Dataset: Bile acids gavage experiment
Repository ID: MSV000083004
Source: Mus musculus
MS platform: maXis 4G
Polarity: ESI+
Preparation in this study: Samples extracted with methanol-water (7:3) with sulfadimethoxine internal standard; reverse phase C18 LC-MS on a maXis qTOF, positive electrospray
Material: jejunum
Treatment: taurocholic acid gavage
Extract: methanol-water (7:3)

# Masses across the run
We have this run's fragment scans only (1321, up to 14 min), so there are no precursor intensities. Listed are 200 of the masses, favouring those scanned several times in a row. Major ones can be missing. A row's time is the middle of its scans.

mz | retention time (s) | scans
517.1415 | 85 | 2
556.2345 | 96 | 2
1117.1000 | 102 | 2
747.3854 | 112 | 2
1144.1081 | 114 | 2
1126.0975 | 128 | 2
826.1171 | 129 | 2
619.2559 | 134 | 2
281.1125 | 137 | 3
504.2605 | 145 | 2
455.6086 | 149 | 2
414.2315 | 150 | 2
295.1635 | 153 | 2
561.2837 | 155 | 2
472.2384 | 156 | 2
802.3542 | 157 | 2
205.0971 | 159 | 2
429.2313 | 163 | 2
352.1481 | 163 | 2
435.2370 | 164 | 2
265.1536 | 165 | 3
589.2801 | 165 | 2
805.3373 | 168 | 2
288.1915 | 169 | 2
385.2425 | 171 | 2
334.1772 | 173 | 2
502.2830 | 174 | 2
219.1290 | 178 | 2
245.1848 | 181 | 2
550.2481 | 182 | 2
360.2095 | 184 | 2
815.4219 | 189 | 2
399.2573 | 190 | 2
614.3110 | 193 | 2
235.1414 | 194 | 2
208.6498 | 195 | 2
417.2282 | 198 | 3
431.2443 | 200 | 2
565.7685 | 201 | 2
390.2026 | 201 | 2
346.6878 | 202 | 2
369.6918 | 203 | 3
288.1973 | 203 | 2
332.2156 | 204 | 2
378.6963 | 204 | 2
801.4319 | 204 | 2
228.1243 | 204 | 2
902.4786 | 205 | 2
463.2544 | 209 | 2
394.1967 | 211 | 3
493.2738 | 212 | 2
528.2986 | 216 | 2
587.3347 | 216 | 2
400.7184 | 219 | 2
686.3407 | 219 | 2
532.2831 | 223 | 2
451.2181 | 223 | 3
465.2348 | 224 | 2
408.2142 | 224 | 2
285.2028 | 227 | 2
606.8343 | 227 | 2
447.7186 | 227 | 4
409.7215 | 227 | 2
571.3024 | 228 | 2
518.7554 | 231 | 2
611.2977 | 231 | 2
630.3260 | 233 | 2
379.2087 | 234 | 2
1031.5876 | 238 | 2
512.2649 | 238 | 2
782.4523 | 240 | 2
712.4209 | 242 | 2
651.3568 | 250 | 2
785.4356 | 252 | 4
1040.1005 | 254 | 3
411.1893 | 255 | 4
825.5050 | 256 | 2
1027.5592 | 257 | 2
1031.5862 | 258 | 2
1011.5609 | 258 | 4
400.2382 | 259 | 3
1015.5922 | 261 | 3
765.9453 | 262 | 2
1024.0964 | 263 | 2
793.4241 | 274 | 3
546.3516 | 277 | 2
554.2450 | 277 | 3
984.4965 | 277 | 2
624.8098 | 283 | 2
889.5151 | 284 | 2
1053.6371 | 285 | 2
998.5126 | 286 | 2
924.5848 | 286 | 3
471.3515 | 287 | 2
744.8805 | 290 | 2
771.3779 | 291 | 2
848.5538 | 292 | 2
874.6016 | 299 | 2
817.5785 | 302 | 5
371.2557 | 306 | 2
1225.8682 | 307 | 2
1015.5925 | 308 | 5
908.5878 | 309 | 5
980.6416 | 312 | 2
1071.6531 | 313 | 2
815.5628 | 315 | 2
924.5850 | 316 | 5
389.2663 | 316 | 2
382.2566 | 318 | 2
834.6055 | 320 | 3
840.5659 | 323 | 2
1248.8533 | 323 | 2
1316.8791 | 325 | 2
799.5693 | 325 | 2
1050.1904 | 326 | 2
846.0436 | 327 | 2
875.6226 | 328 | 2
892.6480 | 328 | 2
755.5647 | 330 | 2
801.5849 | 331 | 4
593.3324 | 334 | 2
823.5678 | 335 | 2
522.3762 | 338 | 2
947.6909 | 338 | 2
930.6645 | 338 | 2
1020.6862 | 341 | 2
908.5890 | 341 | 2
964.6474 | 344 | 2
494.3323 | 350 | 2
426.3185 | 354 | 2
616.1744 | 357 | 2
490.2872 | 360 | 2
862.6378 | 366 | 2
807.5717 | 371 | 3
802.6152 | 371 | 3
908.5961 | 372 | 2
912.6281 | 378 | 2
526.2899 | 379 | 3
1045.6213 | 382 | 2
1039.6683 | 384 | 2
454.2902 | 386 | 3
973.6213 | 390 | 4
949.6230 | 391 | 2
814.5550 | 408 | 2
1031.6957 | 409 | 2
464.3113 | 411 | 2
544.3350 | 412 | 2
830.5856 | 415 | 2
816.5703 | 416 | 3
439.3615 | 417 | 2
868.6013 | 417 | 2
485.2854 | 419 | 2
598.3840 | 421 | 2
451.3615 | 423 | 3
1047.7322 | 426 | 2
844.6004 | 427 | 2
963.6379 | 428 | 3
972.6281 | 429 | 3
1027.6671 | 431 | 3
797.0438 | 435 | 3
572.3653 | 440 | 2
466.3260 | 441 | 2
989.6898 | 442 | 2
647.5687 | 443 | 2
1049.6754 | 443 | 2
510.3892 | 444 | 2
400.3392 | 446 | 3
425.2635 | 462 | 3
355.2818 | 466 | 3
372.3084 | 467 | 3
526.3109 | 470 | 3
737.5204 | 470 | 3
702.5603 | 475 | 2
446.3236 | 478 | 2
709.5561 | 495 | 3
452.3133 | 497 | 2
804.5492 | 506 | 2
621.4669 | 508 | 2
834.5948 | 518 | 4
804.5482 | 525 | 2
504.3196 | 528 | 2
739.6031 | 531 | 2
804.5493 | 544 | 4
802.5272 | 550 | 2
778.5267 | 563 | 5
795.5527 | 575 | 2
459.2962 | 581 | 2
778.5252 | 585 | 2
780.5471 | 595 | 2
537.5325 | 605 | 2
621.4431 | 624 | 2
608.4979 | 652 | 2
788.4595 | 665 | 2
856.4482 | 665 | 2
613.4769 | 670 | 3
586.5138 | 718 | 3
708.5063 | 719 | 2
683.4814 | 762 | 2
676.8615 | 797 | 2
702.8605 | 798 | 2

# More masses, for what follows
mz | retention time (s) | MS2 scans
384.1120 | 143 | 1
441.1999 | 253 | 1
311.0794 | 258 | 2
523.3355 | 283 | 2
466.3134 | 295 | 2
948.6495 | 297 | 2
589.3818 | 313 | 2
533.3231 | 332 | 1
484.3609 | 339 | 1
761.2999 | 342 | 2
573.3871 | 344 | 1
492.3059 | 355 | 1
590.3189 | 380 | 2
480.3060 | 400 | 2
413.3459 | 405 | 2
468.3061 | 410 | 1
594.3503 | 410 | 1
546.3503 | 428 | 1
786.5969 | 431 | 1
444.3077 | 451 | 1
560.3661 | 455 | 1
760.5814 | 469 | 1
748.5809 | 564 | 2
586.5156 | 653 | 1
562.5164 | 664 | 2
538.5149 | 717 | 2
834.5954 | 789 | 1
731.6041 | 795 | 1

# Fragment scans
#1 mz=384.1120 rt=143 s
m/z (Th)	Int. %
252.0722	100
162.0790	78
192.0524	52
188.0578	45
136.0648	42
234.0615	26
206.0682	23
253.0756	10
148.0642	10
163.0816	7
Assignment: [M+H]+, C14H17N5O8, O=C(O)CC(Nc1ncnc2c1ncn2C1OC(CO)C(O)C1O)C(=O)O, S-N6-succinyladenosine [level 2].
Peak assignments: 206.0682 C8H8N5O2+; 192.0524 C7H6N5O2+; 188.0578 C8H6N5O+; 162.0790 C9H10N2O+•

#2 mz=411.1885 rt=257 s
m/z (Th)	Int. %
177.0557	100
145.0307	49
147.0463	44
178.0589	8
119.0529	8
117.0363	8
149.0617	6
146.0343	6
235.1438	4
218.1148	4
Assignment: Likely COc1cc(C=CC(=O)NCCCCNC(=O)C=Cc2ccc(O)cc2)ccc1O (C23H26N2O5, [M+H]+). A better scan would help confirm this.
Peak assignments: 235.1438 C13H19N2O2+ (piece *NCCCCNC(=O)C=Cc1ccc(O)cc1); 177.0557 C10H9O3+ feruloyl acylium
Structure candidates for C23H26N2O5 [M+H]+, most likely first: COc1cc(C=CC(=O)NCCCCNC(=O)C=Cc2ccc(O)cc2)ccc1O (0.74); something else (0.26)

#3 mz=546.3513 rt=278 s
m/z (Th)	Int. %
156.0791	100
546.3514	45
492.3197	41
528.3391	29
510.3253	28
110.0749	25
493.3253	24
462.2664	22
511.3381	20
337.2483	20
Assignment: [M+H]+ of C30H47N3O6; a weak lead is His-CA, CC(CCC(=O)NC(Cc1cnc[nH]1)C(=O)O)C1CCC2C3C(O)CC4CC(O)CCC4(C)C3CC(O)C12C or something close to it. Class: Steroids and steroid derivatives.
Peak assignments: 546.3514 precursor; 492.3197 C27H44N2O6+•; 337.2483 C19H33N2O3+
Structure candidates for C30H47N3O6 [M+H]+, most likely first: His-CA, CC(CCC(=O)NC(Cc1cnc[nH]1)C(=O)O)C1CCC2C3C(O)CC4CC(O)CCC4(C)C3CC(O)C12C (0.24); CC(CCC(=O)c1ncc(CC(N)C(=O)O)[nH]1)C1CCC2C3C(O)CC4CC(O)CCC4(C)C3CC(O)C12C (0.05); something else (0.71)

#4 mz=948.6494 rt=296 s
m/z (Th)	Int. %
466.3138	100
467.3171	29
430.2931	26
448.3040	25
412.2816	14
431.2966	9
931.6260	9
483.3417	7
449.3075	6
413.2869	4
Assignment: Likely glycocholic acid, CC(CCC(=O)NCC(=O)O)C1CCC2C3C(O)CC4CC(O)CCC4(C)C3CC(O)C12C (C26H43NO6, [2M+NH4]+). This ion alone may not settle the call.
Peak assignments: 931.6260 C52H87N2O12+; 483.3417 C26H47N2O6+; 466.3138 C21H44N3O8+; 430.2931 C21H40N3O6+; 412.2816 C21H38N3O5+

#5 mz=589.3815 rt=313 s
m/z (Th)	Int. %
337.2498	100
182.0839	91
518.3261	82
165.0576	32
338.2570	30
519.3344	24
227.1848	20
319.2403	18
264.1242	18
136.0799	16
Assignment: Likely Tyr-CA, CC(CCC(=O)NC(Cc1ccc(O)cc1)C(=O)O)C1CCC2C3C(O)CC4CC(O)CCC4(C)C3CC(O)C12C or a close isomer (C33H49NO7, [M+NH4]+).
Peak assignments: 519.3344 C30H47O7+; 518.3261 C33H44NO4+; 338.2570 C19H34N2O3+•; 337.2498 C19H33N2O3+; 264.1242 C14H18NO4+; 182.0839 C12H10N2+•; 165.0576 C12H7N+•
Structure candidates for C33H49NO7 [M+NH4]+, most likely first: Tyr-CA, CC(CCC(=O)NC(Cc1ccc(O)cc1)C(=O)O)C1CCC2C3C(O)CC4CC(O)CCC4(C)C3CC(O)C12C (0.23); something else (0.77)

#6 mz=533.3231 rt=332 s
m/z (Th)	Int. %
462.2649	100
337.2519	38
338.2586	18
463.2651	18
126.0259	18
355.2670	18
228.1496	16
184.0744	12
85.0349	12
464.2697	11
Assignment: [M+NH4]+ of C26H45NO7S; a weak lead is Taurocholic acid, CC(CCC(=O)NCCS(=O)(=O)O)C1CCC2C3C(O)CC4CC(O)CCC4(C)C3CC(O)C12C or something close to it.
Peak assignments: 463.2651 C25H39N2O4S+; 355.2670 C21H39O2S+; 338.2586 C19H34N2O3+•
Structure candidates for C26H45NO7S [M+NH4]+, most likely first: Taurocholic acid, CC(CCC(=O)NCCS(=O)(=O)O)C1CCC2C3C(O)CC4CC(O)CCC4(C)C3CC(O)C12C (0.11); taurohyocholic acid, CC(CCC(=O)NCCS(=O)(=O)O)C1CCC2C3C(O)C(O)C4CC(O)CCC4(C)C3CCC12C (0.08); CC(CCC(=O)NCCS(=O)(=O)O)C1CCC2C3CC(O)C4CC(O)CCC4(C)C3CC(O)C12C (0.05); CC(CCC(=O)NCCS(=O)(=O)O)C1CCC2C3(O)CCC4CC(O)CCC4(C)C3CC(O)C12C (0.04); something else (0.72)

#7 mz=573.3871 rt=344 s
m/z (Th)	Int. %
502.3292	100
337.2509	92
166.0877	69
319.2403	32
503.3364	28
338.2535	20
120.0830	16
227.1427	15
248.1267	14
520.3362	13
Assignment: [M+NH4]+ of C33H49NO6; best candidate, uncertain: Phe-CA, CC(CCC(=O)NC(Cc1ccccc1)C(=O)O)C1CCC2C3C(O)CC4CC(O)CCC4(C)C3CC(O)C12C.

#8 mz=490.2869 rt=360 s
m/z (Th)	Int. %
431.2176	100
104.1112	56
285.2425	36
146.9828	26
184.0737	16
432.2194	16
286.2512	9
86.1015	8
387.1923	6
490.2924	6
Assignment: Tentatively the lipid LPC 14:0 (C22H46NO7P, [M+Na]+).
Peak assignments: 490.2924 precursor; 431.2176 C19H37NaO7P+; 387.1923 C17H33NaO6P+; 285.2425 C17H33O3+; 146.9828 C2H5NaO4P+

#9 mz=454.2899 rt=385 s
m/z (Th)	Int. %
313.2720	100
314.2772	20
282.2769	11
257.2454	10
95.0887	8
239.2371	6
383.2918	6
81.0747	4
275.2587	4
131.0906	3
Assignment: Lipid: LPE 16:0 (C21H44NO7P, [M+H]+).
Peak assignments: 383.2918 C19H44O5P+; 239.2371 C16H31O+

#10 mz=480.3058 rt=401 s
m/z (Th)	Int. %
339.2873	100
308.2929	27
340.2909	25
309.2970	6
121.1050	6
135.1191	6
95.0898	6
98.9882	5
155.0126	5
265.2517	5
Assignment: LPE 18:1, C23H46NO7P, [M+H]+; lysophosphatidylethanolamine by its class-specific fragments.

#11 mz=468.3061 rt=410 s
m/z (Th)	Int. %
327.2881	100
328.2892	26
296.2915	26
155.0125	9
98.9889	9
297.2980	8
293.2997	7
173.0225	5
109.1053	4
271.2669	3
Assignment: [M+H]+ of LPE 17:0, C22H46NO7P (rule-based lipid annotation).

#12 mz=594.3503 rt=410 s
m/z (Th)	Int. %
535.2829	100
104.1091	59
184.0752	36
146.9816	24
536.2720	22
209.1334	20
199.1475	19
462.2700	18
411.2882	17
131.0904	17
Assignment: Probably LPC 22:4, C30H54NO7P, as [M+Na]+.
Peak assignments: 535.2829 C27H45NaO7P+; 209.1334 C16H17+; 199.1475 C15H19+; 184.0752 C12H10NO+; 146.9816 C2H5NaO4P+

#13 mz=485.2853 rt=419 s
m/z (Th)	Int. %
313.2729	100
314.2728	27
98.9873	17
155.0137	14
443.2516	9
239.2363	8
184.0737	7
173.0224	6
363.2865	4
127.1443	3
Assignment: Tentatively the lipid LPG 16:0 (C22H45O9P, [M+H]+). A better scan would help confirm this.
Peak assignments: 313.2729 C19H37O3+; 239.2363 C16H31O+

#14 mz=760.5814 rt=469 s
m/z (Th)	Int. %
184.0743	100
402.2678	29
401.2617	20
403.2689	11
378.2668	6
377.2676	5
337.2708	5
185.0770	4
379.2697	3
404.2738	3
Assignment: Level 3: PC 34:1 | C42H82NO8P | [M+H]+.
Peak assignments: 377.2676 C23H37O4+; 184.0743 C5H15NO4P+

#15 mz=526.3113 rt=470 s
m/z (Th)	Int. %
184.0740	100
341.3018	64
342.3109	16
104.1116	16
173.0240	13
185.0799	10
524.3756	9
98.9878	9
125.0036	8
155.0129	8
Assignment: Tentatively the lipid LPS 18:0 (C24H48NO9P, [M+H]+). A better scan would help confirm this.
Peak assignments: 184.0740 C5H15NO4P+

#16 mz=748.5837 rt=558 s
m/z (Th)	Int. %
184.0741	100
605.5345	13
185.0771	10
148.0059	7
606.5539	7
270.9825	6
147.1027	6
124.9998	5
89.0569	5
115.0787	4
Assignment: PC 33:0, C41H82NO8P, [M+H]+; phosphatidylcholine by its class-specific fragments.
Peak assignments: 184.0741 C5H15NO4P+; 147.1027 C7H15O3+; 124.9998 C2H6O4P+

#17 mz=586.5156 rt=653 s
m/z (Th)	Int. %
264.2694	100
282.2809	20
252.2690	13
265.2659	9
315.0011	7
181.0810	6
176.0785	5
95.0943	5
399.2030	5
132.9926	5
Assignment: Probably Cer 38:5;O2, C38H67NO3, as [M+H]+.
Peak assignments: 282.2809 C18H36NO+; 264.2694 C18H34N+; 252.2690 C17H34N+

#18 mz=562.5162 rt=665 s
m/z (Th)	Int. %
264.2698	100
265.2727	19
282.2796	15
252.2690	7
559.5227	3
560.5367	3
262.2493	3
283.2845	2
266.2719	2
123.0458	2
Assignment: The fragments point to ceramide: Cer 18:1;O2/18:2, C36H67NO3, [M+H]+.
Peak assignments: 282.2796 C18H36NO+; 264.2698 C18H34N+; 252.2690 C17H34N+

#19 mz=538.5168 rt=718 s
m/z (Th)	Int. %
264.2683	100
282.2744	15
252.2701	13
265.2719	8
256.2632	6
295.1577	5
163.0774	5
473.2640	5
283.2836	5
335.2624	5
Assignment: Tentatively the lipid Cer 34:1;O2 (C34H67NO3, [M+H]+). A better scan would help confirm this.
Peak assignments: 264.2683 C18H34N+; 256.2632 C16H34NO+; 252.2701 C17H34N+

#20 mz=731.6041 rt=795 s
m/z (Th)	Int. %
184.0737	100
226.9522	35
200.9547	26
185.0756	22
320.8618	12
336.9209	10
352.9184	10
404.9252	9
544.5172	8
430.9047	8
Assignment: Lipid: SM 36:1;O2 (C41H83N2O6P, [M+H]+). Only the total of carbons and double bonds is known.
Peak assignments: 184.0737 C5H15NO4P+

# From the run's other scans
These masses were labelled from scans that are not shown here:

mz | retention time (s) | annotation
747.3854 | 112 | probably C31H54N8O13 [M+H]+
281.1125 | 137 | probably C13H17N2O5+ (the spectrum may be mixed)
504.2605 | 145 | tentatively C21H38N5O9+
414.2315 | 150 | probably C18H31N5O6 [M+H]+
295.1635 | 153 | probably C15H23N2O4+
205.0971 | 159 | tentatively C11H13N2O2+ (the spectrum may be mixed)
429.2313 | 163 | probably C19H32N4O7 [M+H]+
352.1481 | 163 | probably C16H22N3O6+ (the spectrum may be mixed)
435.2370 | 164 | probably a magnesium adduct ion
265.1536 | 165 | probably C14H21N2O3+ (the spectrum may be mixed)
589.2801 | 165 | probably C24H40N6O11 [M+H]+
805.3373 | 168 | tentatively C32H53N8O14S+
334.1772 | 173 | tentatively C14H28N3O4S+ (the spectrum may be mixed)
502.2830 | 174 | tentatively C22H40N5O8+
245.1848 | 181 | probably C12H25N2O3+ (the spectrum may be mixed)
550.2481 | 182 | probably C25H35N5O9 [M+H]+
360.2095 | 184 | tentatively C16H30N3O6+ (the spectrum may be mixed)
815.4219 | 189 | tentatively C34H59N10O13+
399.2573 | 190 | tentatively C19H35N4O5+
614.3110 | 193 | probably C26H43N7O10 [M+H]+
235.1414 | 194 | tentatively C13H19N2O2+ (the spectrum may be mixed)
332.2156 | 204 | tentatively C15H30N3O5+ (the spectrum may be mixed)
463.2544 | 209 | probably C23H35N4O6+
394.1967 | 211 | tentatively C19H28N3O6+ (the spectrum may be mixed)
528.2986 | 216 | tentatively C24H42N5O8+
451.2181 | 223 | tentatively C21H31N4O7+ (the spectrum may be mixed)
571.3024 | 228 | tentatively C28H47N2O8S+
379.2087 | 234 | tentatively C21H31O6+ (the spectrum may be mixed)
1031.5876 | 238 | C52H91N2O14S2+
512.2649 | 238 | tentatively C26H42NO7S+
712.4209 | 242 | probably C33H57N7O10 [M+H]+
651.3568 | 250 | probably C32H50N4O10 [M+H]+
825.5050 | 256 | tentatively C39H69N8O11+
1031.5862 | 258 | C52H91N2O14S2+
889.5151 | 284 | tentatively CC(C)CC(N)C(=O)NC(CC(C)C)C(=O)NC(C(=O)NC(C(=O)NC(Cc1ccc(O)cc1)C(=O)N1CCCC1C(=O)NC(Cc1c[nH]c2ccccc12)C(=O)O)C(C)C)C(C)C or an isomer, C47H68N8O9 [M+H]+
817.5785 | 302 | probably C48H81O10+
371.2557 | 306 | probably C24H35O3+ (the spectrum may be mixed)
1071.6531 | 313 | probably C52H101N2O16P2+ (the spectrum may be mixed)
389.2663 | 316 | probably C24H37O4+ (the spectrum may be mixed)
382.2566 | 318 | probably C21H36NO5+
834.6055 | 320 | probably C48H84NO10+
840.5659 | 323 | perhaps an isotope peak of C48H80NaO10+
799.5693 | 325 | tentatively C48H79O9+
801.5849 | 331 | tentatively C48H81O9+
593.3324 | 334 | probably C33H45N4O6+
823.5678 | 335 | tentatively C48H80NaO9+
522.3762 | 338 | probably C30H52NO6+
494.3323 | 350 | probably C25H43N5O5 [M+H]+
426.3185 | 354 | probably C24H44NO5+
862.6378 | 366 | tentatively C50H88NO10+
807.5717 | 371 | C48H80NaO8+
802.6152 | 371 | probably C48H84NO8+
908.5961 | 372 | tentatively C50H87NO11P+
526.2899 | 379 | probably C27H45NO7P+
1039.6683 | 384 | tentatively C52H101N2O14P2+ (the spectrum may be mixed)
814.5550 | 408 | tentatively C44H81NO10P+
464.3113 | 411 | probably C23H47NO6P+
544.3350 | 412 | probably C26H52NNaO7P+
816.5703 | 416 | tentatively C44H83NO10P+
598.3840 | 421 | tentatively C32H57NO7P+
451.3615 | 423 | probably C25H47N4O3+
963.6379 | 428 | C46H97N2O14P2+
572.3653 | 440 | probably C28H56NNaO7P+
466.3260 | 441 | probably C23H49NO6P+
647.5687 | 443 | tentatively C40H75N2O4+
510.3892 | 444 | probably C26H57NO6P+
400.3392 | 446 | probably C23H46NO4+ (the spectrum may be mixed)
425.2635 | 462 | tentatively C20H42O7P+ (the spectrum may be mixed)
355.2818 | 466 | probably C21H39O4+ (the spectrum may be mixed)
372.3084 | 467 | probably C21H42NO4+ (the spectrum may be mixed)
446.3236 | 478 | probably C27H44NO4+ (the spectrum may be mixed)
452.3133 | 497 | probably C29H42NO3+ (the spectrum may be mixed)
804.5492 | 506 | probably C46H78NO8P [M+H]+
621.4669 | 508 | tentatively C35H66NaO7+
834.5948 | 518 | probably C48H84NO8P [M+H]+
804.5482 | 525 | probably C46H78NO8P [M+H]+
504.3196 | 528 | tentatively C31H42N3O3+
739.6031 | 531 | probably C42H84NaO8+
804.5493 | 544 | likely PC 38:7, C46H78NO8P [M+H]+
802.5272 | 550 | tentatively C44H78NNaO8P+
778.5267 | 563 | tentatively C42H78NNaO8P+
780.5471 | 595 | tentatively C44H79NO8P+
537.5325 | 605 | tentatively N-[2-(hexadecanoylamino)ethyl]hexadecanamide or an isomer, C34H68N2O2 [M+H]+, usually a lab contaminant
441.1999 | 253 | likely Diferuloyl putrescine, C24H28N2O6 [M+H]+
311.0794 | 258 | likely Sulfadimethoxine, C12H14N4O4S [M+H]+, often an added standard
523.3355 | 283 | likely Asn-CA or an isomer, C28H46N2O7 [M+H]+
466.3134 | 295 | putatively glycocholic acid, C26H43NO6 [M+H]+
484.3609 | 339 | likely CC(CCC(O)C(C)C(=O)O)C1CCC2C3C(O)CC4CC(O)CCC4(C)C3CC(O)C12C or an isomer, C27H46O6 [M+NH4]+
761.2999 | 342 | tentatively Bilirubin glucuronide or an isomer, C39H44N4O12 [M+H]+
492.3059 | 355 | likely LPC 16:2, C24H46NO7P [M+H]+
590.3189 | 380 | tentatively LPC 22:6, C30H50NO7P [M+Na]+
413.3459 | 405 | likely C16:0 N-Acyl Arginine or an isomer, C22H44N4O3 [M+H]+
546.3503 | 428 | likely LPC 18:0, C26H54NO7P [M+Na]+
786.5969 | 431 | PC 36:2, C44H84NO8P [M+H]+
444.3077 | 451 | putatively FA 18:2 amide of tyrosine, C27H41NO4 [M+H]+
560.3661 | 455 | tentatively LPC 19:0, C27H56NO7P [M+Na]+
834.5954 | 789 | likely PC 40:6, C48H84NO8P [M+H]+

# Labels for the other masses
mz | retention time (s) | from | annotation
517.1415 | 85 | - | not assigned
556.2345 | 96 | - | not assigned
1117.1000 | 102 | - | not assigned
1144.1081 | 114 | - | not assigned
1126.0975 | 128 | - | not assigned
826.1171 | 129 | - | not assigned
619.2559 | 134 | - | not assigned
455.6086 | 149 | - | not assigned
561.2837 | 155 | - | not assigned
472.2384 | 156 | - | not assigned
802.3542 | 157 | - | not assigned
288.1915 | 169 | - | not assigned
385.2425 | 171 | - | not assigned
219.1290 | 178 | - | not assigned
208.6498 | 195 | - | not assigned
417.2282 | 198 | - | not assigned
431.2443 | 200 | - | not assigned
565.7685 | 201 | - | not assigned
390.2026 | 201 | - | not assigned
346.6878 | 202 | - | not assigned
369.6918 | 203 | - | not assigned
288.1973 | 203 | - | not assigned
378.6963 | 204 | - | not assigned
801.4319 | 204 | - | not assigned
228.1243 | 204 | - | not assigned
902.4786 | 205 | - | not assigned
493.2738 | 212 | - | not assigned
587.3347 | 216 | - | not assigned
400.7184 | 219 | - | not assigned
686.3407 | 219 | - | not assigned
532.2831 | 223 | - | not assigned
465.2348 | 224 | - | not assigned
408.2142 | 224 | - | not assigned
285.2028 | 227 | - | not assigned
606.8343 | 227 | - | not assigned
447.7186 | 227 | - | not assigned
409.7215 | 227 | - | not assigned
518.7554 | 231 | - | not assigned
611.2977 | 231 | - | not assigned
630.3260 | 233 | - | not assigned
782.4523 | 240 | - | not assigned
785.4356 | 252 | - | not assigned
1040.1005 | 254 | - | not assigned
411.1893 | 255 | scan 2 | likely COc1cc(C=CC(=O)NCCCCNC(=O)C=Cc2ccc(O)cc2)ccc1O, C23H26N2O5 [M+H]+
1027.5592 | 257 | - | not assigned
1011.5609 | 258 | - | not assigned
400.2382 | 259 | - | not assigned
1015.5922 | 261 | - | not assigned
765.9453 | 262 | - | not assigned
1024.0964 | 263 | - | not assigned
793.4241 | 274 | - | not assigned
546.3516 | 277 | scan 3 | tentatively His-CA or an isomer, C30H47N3O6 [M+H]+
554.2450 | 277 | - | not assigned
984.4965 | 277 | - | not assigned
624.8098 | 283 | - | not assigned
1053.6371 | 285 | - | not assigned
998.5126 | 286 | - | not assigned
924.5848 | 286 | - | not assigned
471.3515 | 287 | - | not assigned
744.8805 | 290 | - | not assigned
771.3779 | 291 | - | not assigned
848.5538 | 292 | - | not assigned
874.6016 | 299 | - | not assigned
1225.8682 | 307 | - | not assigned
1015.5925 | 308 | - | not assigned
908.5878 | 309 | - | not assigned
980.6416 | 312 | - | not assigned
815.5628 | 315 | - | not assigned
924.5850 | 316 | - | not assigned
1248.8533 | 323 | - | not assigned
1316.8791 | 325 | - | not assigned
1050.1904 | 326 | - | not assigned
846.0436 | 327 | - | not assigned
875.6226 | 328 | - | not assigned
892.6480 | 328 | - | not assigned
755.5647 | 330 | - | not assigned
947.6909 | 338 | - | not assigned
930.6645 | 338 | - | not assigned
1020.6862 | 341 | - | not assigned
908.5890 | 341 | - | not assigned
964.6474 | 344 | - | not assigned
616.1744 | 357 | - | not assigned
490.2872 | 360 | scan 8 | tentatively LPC 14:0, C22H46NO7P [M+Na]+
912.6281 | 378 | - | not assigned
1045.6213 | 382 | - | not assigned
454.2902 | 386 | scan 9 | LPE 16:0, C21H44NO7P [M+H]+
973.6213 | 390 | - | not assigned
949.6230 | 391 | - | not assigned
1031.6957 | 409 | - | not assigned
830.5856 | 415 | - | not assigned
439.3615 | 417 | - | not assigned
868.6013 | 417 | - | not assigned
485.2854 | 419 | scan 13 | tentatively LPG 16:0, C22H45O9P [M+H]+
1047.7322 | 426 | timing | probably [2M+H]+ of the molecule that gives 546.3503 (likely LPC 18:0)
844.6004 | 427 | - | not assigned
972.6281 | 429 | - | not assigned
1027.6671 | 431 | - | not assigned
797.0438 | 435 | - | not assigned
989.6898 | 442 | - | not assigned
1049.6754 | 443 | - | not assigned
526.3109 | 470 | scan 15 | tentatively LPS 18:0, C24H48NO9P [M+H]+
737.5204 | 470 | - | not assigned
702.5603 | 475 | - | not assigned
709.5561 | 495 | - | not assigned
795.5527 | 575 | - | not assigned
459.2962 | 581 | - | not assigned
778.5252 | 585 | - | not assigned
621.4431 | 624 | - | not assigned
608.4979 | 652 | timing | probably [M+Na]+ of the molecule that gives 586.5156 (likely Cer 38:5;O2)
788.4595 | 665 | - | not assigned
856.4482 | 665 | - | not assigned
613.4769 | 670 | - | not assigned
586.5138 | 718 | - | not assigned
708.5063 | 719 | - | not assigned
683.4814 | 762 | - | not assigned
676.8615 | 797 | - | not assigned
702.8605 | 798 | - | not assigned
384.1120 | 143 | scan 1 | putatively S-N6-succinyladenosine, C14H17N5O8 [M+H]+
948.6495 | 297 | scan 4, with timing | probably [2M+NH4]+ of the molecule that gives 466.3134 (putatively glycocholic acid)
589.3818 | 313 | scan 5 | likely Tyr-CA or an isomer, C33H49NO7 [M+NH4]+
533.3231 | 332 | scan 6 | tentatively Taurocholic acid or an isomer, C26H45NO7S [M+NH4]+
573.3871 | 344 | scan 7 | tentatively Phe-CA, C33H49NO6 [M+NH4]+
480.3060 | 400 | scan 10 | LPE 18:1, C23H46NO7P [M+H]+
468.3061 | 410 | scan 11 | LPE 17:0, C22H46NO7P [M+H]+
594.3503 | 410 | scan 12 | likely LPC 22:4, C30H54NO7P [M+Na]+
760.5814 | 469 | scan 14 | PC 34:1, C42H82NO8P [M+H]+
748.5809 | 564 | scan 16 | PC 33:0, C41H82NO8P [M+H]+
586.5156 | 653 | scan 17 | likely Cer 38:5;O2, C38H67NO3 [M+H]+
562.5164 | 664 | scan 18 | Cer 18:1;O2/18:2, C36H67NO3 [M+H]+
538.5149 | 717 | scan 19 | tentatively Cer 34:1;O2, C34H67NO3 [M+H]+
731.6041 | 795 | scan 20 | SM 36:1;O2, C41H83N2O6P [M+H]+

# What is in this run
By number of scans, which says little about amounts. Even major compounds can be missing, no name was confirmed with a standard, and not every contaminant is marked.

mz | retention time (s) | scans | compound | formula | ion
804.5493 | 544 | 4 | likely PC 38:7 | C46H78NO8P | [M+H]+
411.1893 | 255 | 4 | likely COc1cc(C=CC(=O)NCCCCNC(=O)C=Cc2ccc(O)cc2)ccc1O | C23H26N2O5 | [M+H]+
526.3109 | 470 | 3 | tentatively LPS 18:0 | C24H48NO9P | [M+H]+
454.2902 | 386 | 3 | LPE 16:0 | C21H44NO7P | [M+H]+
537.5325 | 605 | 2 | tentatively N-[2-(hexadecanoylamino)ethyl]hexadecanamide or an isomer, usually a lab contaminant | C34H68N2O2 | [M+H]+
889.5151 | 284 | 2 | tentatively CC(C)CC(N)C(=O)NC(CC(C)C)C(=O)NC(C(=O)NC(C(=O)NC(Cc1ccc(O)cc1)C(=O)N1CCCC1C(=O)NC(Cc1c[nH]c2ccccc12)C(=O)O)C(C)C)C(C)C or an isomer | C47H68N8O9 | [M+H]+
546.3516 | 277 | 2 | tentatively His-CA or an isomer | C30H47N3O6 | [M+H]+
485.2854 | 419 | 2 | tentatively LPG 16:0 | C22H45O9P | [M+H]+
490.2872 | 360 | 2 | tentatively LPC 14:0 | C22H46NO7P | [M+Na]+
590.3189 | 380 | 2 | tentatively LPC 22:6 | C30H50NO7P | [M+Na]+
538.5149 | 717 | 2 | tentatively Cer 34:1;O2 | C34H67NO3 | [M+H]+
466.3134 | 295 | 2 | putatively glycocholic acid | C26H43NO6 | [M+H]+
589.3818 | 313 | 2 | likely Tyr-CA or an isomer | C33H49NO7 | [M+NH4]+
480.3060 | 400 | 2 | LPE 18:1 | C23H46NO7P | [M+H]+
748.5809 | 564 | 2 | PC 33:0 | C41H82NO8P | [M+H]+
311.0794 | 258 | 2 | likely Sulfadimethoxine, often an added standard | C12H14N4O4S | [M+H]+
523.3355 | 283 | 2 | likely Asn-CA or an isomer | C28H46N2O7 | [M+H]+
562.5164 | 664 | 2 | Cer 18:1;O2/18:2 | C36H67NO3 | [M+H]+
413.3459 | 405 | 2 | likely C16:0 N-Acyl Arginine or an isomer | C22H44N4O3 | [M+H]+
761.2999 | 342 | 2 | tentatively Bilirubin glucuronide or an isomer | C39H44N4O12 | [M+H]+
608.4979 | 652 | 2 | likely Cer 38:5;O2 | C38H67NO3 | probably [M+Na]+
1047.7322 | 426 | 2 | likely LPC 18:0 | C26H54NO7P | probably [2M+H]+
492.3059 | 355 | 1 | likely LPC 16:2 | C24H46NO7P | [M+H]+
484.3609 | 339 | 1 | likely CC(CCC(O)C(C)C(=O)O)C1CCC2C3C(O)CC4CC(O)CCC4(C)C3CC(O)C12C or an isomer | C27H46O6 | [M+NH4]+
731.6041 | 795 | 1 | SM 36:1;O2 | C41H83N2O6P | [M+H]+
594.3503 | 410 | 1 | likely LPC 22:4 | C30H54NO7P | [M+Na]+
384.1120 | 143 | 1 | putatively S-N6-succinyladenosine | C14H17N5O8 | [M+H]+
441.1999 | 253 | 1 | likely Diferuloyl putrescine | C24H28N2O6 | [M+H]+
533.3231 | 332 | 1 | tentatively Taurocholic acid or an isomer | C26H45NO7S | [M+NH4]+
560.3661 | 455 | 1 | tentatively LPC 19:0 | C27H56NO7P | [M+Na]+
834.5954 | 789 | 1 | likely PC 40:6 | C48H84NO8P | [M+H]+
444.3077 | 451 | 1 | putatively FA 18:2 amide of tyrosine | C27H41NO4 | [M+H]+
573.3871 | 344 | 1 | tentatively Phe-CA | C33H49NO6 | [M+NH4]+
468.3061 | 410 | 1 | LPE 17:0 | C22H46NO7P | [M+H]+
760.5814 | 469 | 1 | PC 34:1 | C42H82NO8P | [M+H]+
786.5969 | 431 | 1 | PC 36:2 | C44H84NO8P | [M+H]+